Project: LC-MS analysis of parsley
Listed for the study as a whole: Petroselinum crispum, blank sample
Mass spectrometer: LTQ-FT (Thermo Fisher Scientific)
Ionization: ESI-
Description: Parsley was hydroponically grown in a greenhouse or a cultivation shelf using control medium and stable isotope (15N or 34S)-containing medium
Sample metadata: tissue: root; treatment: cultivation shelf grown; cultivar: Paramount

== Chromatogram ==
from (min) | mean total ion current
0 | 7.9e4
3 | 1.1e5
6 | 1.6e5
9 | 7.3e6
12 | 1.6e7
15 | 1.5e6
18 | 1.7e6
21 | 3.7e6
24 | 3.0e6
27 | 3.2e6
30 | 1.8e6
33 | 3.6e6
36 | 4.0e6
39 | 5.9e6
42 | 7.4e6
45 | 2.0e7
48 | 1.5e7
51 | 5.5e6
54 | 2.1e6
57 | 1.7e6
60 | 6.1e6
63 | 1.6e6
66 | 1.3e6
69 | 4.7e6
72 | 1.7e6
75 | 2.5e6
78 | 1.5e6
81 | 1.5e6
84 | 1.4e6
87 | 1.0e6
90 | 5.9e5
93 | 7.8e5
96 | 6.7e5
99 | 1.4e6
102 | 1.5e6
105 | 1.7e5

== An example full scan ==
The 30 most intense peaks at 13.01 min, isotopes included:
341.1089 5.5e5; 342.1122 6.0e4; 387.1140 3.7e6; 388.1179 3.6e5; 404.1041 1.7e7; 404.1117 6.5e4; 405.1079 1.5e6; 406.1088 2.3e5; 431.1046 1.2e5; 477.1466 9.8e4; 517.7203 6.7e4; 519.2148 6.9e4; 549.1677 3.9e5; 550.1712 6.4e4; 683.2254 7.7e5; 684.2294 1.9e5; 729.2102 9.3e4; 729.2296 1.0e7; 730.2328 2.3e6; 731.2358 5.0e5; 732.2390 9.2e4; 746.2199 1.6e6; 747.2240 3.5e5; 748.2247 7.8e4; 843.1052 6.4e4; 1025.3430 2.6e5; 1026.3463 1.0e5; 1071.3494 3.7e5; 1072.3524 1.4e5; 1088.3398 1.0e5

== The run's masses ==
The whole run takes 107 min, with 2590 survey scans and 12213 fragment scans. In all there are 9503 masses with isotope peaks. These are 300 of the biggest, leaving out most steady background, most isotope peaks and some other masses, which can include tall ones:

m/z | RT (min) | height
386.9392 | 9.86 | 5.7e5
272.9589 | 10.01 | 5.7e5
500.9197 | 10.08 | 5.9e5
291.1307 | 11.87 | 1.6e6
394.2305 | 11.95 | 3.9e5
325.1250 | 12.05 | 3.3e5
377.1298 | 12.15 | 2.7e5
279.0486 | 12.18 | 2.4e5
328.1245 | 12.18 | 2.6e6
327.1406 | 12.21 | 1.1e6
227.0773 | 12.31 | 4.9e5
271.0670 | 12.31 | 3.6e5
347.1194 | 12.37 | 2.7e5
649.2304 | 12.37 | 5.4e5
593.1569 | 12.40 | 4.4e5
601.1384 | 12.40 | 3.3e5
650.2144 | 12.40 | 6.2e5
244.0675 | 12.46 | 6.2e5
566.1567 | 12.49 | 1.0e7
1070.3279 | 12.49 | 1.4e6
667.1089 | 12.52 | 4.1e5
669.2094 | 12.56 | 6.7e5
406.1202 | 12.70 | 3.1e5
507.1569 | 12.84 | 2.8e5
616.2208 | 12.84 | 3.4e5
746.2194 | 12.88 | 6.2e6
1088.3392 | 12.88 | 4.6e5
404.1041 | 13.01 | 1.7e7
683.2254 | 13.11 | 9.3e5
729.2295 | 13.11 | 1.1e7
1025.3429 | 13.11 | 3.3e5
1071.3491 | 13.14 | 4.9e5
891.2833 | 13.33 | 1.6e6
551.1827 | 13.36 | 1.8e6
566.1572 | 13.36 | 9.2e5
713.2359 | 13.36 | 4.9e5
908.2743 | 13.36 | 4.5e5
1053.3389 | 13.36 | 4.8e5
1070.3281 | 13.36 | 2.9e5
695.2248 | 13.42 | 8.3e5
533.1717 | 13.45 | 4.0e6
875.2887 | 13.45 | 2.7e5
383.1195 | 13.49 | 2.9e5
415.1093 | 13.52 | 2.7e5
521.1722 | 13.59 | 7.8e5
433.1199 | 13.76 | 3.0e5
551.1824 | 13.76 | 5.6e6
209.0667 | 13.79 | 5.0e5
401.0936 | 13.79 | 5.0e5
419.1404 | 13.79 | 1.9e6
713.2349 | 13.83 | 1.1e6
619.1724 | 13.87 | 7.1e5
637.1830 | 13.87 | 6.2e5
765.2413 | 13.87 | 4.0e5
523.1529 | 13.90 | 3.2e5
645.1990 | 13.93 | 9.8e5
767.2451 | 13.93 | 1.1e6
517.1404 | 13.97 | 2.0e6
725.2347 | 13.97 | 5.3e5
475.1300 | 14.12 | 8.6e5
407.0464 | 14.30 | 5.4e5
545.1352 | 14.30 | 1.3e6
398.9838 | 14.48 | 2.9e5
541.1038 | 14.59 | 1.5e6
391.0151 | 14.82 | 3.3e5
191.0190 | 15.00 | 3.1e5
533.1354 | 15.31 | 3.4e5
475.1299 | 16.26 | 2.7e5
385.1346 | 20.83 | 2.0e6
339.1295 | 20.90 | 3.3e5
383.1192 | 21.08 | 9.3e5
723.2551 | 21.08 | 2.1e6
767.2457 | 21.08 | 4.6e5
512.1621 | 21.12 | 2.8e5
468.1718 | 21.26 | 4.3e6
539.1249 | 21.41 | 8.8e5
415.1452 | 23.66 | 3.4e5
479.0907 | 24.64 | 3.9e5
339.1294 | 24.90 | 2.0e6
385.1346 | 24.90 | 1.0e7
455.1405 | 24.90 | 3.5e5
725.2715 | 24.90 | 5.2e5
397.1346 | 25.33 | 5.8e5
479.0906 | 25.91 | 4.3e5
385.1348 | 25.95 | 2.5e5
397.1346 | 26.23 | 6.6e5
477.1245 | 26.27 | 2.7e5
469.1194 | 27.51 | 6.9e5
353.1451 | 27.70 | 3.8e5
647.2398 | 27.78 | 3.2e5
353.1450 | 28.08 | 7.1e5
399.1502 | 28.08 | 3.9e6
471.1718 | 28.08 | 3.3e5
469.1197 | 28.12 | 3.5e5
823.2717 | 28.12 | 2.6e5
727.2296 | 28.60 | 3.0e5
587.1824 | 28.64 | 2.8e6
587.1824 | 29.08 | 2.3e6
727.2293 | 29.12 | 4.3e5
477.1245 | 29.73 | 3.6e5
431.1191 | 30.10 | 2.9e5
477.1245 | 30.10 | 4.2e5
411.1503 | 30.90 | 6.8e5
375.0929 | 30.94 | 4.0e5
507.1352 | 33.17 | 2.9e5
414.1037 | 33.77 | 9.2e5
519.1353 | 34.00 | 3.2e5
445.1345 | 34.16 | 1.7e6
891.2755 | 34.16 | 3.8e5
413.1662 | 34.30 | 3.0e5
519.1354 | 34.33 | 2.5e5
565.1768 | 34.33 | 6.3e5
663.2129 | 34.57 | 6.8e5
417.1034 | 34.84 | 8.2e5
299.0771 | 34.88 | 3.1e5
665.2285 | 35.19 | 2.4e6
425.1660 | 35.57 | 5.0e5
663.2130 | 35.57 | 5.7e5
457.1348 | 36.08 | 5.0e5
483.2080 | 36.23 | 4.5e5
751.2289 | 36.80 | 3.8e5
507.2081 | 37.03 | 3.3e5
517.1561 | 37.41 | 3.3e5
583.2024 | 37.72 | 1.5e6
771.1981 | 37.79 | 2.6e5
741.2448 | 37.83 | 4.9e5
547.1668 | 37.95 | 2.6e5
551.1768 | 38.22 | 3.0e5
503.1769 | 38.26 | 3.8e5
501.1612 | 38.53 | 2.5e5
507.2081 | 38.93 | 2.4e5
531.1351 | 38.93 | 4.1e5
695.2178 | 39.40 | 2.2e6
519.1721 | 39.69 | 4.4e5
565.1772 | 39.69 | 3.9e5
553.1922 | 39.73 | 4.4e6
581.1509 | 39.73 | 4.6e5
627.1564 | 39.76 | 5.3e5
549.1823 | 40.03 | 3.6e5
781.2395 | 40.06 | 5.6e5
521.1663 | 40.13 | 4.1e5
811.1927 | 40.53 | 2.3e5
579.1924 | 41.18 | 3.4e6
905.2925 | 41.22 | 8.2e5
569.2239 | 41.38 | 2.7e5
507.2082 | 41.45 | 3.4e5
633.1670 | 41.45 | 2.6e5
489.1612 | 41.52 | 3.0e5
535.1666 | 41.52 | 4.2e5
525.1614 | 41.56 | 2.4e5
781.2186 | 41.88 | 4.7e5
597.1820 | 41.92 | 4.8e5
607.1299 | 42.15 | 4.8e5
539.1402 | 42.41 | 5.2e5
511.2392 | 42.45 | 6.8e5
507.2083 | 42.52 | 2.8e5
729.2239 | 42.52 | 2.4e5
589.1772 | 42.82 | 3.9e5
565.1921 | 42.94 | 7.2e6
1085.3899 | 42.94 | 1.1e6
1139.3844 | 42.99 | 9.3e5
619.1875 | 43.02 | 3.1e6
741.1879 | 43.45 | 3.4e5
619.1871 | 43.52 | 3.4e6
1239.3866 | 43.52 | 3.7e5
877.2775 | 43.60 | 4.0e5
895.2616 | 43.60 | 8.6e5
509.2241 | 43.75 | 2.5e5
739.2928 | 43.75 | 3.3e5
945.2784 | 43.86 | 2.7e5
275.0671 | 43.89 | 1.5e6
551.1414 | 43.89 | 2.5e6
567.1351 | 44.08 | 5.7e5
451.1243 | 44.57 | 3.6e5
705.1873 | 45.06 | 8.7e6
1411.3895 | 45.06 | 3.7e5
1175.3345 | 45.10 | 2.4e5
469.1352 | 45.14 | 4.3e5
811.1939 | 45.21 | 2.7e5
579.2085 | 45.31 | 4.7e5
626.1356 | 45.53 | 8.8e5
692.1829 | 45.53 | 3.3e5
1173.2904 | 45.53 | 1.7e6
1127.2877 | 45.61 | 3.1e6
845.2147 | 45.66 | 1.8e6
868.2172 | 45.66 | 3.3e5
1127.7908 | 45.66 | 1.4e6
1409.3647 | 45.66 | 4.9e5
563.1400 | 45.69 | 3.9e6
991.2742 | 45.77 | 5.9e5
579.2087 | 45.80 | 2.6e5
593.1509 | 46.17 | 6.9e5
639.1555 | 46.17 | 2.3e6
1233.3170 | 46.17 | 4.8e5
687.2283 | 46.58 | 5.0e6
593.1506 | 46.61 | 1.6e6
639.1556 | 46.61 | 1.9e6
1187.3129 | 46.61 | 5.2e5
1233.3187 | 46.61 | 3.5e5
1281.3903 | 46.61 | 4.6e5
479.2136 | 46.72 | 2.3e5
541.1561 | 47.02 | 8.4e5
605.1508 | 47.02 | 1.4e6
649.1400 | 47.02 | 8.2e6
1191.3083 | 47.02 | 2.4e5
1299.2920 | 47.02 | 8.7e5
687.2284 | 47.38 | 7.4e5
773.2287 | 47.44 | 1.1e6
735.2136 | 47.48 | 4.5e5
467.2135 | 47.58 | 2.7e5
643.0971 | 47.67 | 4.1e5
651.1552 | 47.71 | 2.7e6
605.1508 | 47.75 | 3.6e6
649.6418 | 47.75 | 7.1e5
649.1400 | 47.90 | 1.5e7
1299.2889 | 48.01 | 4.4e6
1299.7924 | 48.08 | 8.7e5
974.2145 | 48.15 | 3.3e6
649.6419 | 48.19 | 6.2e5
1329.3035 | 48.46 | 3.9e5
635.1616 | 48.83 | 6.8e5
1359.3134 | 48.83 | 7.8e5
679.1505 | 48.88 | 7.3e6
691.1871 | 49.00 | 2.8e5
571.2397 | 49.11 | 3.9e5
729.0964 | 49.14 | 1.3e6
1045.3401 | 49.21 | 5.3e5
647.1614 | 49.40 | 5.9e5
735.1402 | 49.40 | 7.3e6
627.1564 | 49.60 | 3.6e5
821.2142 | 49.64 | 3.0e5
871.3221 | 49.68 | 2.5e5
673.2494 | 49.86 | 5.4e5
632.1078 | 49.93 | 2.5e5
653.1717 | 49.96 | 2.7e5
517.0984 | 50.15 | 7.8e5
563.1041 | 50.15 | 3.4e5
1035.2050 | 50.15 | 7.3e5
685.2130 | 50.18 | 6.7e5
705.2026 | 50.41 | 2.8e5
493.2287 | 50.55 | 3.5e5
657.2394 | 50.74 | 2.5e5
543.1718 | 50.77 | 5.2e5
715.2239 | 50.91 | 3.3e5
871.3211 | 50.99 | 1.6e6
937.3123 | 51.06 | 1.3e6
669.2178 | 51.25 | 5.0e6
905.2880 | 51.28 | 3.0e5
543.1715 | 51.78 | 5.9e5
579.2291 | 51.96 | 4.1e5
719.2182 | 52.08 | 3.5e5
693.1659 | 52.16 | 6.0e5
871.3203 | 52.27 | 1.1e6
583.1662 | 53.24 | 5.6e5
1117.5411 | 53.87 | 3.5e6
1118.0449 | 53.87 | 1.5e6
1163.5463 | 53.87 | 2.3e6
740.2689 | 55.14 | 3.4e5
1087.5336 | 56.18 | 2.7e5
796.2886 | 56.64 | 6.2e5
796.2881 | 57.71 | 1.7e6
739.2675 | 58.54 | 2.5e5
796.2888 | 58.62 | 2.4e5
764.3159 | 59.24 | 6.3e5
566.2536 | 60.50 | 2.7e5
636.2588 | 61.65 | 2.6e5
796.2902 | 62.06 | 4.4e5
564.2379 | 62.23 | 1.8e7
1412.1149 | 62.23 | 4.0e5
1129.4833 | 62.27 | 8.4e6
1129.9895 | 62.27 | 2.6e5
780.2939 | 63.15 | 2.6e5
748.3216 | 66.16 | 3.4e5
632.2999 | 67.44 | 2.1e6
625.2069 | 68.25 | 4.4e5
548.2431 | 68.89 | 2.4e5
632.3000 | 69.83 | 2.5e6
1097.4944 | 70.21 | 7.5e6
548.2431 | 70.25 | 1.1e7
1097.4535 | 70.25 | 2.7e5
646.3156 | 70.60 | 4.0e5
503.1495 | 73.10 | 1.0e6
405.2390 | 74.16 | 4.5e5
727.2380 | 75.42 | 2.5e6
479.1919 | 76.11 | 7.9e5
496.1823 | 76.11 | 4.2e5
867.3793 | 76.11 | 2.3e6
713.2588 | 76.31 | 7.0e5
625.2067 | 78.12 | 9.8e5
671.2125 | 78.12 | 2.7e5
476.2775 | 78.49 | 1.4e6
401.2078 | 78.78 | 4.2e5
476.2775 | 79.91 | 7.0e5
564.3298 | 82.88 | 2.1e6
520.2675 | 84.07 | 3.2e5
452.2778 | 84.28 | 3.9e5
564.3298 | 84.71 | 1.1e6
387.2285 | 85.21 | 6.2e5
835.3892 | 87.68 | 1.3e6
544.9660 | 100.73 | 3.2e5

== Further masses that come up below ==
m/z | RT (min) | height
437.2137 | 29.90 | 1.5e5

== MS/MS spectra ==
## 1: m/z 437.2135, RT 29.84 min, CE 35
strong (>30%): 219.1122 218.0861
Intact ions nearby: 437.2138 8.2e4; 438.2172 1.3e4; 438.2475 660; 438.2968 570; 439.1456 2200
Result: [2M-H]- of C9H17NO5; a weak lead is pantothenic acid, CC(C)(CO)C(O)C(=O)NCCC(=O)O or something close to it. This ion alone may not settle the call. Confidence 0.55.

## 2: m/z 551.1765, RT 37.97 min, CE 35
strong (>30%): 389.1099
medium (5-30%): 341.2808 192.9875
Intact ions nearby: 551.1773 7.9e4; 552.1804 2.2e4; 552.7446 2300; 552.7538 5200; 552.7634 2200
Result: C26H31O13-; most likely C26H32O13 as [M-H]-. No structure assigned. This scan alone may not settle the call. Confidence 0.93.
Assigned peaks:
  389.1099: C16H21O11-
Chance of each structure for C26H32O13 [M-H]-:
  COc1cc(C=CC(=O)O)ccc1OC(CO)C(O)c1ccc(OC2OC(CO)C(O)C(O)C2O)c(OC)c1, p=0.14
  COc1cc(C2OCC3(O)C(c4ccc(OC5OC(CO)C(O)C(O)C5O)c(OC)c4)OCC23O)ccc1O, p=0.03
  other, p=0.83

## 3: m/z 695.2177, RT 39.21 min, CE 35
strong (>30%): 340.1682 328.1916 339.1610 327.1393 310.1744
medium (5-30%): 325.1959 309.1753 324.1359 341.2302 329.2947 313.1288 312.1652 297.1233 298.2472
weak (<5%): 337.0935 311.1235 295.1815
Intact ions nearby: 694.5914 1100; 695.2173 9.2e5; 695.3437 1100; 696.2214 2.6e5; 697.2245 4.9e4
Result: C32H39O17-; most likely C32H40O17 as [M-H]-. No structure assigned. This scan alone may not settle the call. Confidence 0.89.
Assigned peaks:
  313.1288: C15H21O7-
  324.1359: C20H20O4-•
  325.1959: C25H25-
  327.1393: C23H19O2-
  337.0935: C16H17O8-
  339.1610: C21H23O4-
  340.1682: C21H24O4-•

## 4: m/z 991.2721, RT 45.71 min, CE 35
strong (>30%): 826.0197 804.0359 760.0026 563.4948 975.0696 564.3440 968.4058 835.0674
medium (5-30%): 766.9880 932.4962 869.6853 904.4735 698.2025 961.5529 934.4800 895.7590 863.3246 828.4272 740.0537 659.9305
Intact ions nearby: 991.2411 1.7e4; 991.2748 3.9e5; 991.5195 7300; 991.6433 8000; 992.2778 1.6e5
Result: C45H51O25-; most likely C43H48O23 as [M+CH3COO]-. No structure assigned. Some main peaks are unassigned, so the spectrum may be mixed.

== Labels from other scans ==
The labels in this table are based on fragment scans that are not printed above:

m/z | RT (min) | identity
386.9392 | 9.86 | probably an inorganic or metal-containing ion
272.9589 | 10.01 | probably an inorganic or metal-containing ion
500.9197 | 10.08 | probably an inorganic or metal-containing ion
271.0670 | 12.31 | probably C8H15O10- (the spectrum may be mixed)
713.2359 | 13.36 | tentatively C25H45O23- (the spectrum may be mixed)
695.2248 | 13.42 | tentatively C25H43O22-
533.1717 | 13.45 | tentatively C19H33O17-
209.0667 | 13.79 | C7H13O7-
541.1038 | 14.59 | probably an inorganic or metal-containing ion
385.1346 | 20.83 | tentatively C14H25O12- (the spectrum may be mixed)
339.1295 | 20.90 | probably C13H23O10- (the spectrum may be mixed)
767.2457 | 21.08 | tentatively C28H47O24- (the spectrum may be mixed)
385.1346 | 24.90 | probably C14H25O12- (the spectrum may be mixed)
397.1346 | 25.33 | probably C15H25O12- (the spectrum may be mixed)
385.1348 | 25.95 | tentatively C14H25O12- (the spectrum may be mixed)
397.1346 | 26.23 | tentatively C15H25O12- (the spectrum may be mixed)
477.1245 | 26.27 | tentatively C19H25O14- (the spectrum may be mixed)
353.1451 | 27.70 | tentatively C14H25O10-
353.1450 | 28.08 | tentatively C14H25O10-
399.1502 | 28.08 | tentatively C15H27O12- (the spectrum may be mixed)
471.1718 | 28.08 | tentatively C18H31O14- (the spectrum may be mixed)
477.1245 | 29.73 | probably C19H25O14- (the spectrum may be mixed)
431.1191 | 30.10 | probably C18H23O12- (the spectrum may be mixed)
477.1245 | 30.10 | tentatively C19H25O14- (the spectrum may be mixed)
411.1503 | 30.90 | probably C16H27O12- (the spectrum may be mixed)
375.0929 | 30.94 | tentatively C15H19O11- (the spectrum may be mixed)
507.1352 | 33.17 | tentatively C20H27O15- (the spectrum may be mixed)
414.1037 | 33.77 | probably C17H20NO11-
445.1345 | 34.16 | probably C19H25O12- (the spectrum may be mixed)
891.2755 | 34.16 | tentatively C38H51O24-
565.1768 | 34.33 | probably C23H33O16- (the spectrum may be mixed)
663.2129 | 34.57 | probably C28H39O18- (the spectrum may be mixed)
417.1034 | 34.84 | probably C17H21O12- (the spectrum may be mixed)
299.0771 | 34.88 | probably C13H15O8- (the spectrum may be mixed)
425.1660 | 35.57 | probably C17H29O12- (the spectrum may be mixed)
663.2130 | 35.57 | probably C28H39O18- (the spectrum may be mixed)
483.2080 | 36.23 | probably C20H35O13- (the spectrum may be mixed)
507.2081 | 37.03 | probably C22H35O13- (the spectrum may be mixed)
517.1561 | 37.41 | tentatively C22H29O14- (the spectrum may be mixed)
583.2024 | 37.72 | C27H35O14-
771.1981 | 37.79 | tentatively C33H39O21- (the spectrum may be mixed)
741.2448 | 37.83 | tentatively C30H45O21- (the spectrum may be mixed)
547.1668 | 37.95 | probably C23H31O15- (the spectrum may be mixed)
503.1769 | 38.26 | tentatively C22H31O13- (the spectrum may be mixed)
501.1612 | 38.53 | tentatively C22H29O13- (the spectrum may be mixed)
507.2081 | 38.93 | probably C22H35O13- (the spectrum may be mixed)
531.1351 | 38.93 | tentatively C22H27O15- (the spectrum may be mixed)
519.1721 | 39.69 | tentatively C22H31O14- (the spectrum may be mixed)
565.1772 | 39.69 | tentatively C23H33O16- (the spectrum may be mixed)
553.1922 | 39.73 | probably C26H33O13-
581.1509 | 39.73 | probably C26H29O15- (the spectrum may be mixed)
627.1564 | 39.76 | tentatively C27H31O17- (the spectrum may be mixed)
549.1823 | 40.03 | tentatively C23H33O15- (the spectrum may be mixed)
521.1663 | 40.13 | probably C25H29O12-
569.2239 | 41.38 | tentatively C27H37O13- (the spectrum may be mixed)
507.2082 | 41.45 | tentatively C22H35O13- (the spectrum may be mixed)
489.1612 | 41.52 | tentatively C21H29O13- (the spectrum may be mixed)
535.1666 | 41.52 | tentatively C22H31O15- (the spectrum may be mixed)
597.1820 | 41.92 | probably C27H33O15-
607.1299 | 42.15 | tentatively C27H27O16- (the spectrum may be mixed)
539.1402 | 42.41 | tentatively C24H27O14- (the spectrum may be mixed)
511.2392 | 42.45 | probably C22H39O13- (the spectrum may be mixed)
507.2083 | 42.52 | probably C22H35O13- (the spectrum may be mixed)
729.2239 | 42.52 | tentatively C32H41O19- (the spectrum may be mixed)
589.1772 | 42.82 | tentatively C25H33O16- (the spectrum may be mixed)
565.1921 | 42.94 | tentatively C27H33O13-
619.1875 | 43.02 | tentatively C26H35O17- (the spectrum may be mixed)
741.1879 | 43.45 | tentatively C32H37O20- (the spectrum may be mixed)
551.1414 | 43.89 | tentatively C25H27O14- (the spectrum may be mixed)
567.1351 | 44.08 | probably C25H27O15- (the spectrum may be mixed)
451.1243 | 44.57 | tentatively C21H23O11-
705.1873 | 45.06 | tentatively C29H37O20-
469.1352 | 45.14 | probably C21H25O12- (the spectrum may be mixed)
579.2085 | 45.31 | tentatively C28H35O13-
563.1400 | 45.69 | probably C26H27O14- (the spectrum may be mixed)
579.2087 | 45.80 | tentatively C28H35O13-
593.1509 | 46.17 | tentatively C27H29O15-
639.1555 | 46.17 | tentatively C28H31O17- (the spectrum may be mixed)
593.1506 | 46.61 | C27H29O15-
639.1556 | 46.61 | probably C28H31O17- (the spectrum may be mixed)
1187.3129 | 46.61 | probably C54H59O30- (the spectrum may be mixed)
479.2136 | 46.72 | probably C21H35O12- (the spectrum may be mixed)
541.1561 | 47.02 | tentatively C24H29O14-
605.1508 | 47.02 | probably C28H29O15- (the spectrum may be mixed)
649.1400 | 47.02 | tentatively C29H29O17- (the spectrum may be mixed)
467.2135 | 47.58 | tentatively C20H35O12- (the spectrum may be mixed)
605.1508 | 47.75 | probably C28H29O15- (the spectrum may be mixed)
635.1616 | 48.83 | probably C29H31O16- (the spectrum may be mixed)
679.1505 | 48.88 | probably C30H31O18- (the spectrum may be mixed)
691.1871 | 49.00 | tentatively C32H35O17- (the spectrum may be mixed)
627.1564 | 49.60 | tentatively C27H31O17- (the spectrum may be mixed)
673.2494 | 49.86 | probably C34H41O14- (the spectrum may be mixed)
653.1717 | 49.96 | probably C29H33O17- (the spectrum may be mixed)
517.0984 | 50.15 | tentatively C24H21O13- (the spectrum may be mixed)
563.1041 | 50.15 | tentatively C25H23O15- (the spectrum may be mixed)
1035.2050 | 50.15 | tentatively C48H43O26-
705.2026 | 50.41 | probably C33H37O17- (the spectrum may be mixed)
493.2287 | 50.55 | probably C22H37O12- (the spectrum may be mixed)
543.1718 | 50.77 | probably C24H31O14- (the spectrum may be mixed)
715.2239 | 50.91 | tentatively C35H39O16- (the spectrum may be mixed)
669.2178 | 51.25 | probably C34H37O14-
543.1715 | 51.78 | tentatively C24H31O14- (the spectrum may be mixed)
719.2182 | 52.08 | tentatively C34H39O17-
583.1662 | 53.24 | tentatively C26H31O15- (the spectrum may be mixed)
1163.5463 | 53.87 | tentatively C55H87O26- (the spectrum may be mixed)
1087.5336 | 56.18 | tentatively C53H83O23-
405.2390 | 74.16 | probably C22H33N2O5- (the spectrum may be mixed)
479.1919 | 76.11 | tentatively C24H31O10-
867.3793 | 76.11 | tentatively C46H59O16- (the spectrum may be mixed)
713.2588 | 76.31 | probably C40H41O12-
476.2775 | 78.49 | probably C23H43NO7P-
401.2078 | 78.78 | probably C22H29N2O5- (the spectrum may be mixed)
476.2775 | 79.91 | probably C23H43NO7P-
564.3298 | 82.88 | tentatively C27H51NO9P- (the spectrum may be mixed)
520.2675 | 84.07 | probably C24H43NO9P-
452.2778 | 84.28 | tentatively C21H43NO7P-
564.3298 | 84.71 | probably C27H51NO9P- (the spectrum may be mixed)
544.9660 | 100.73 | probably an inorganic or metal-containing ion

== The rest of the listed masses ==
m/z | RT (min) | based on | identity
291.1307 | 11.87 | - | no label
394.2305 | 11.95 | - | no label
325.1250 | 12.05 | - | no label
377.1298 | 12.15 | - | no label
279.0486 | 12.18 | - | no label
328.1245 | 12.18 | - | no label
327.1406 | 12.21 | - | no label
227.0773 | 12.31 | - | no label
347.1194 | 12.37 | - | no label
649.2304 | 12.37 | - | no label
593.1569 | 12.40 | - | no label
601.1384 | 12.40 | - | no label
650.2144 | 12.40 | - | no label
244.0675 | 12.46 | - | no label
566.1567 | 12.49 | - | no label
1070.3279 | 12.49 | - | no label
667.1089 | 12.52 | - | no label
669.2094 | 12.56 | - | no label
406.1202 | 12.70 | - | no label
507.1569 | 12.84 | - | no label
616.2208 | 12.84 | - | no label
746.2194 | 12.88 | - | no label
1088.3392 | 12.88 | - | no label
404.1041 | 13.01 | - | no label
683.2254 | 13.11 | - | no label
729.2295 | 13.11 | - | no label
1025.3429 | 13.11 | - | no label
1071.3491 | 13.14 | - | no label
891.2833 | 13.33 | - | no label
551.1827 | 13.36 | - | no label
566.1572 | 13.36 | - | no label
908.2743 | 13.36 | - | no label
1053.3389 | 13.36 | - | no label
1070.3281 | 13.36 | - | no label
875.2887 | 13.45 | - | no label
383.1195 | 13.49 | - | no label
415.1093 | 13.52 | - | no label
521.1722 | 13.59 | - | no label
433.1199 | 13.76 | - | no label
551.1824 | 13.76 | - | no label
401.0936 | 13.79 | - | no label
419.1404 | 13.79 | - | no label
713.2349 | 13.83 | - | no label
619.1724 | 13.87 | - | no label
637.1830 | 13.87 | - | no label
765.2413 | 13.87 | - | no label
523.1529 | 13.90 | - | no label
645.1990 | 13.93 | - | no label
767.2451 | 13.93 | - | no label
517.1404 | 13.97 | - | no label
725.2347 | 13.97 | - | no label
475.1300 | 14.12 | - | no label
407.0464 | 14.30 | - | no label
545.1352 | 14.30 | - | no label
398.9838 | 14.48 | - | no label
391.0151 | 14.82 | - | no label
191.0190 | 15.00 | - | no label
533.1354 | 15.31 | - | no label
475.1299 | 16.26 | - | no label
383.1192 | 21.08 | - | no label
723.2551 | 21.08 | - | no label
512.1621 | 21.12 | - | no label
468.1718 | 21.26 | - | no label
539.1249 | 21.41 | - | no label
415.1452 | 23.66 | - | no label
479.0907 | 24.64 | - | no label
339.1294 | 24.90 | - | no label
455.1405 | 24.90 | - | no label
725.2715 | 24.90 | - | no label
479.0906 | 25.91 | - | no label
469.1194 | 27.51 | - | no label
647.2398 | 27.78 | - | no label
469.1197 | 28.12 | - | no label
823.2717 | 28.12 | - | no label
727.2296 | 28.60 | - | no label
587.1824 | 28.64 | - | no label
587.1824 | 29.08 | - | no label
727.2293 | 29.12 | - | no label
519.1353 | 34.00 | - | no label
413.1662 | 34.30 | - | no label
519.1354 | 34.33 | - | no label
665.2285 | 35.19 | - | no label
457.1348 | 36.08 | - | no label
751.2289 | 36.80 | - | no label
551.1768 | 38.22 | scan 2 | probably C26H32O13 [M-H]-
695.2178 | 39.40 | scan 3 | probably C32H40O17 [M-H]-
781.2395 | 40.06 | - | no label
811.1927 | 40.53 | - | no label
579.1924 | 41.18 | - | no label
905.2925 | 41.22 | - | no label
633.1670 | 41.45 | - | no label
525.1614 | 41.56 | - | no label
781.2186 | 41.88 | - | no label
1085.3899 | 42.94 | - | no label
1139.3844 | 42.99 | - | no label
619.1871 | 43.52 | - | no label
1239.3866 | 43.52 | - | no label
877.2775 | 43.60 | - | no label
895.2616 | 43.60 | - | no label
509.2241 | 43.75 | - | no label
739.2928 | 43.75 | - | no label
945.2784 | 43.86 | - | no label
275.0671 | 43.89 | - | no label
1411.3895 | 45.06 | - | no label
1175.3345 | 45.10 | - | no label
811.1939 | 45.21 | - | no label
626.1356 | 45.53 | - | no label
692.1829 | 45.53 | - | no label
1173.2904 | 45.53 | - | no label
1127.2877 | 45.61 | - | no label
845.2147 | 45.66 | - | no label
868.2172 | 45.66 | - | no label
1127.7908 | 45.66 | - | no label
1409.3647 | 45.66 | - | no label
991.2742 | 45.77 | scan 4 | probably C43H48O23 [M+CH3COO]- (the spectrum may be mixed)
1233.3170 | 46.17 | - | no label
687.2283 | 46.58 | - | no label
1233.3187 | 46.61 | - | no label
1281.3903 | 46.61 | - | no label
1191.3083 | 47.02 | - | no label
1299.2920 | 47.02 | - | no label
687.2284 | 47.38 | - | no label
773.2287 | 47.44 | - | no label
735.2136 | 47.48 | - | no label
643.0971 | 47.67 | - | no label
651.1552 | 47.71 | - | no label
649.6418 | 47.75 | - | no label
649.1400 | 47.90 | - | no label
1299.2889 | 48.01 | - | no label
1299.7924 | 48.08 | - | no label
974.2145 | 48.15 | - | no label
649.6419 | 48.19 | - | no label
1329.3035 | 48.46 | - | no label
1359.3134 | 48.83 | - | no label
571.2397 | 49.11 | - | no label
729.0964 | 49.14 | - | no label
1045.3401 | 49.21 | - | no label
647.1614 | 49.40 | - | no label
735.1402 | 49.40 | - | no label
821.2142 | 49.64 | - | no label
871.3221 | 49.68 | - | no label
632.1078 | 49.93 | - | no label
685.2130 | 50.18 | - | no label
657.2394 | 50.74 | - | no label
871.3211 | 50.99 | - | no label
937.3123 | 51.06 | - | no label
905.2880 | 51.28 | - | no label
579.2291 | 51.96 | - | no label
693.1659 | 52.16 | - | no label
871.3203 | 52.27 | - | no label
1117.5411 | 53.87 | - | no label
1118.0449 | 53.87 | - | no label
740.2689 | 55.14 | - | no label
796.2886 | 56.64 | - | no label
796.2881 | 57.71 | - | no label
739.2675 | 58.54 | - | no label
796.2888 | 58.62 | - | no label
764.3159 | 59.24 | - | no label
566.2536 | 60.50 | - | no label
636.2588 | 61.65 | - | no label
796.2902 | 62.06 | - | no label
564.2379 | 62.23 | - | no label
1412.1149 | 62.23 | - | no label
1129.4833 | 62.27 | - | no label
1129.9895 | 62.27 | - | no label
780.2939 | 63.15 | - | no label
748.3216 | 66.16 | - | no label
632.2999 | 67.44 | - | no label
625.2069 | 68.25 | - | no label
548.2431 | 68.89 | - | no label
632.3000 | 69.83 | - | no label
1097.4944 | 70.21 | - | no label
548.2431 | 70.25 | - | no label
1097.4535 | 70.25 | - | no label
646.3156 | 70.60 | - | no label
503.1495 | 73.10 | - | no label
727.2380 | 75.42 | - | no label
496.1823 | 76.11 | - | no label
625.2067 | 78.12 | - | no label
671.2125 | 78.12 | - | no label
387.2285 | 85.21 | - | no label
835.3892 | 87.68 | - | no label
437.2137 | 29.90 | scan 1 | tentatively pantothenic acid or an isomer, C9H17NO5 [2M-H]-

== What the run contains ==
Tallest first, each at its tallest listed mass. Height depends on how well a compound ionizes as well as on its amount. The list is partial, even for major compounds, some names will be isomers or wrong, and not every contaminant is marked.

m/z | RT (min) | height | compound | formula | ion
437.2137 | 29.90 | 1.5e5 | tentatively pantothenic acid or an isomer | C9H17NO5 | [2M-H]-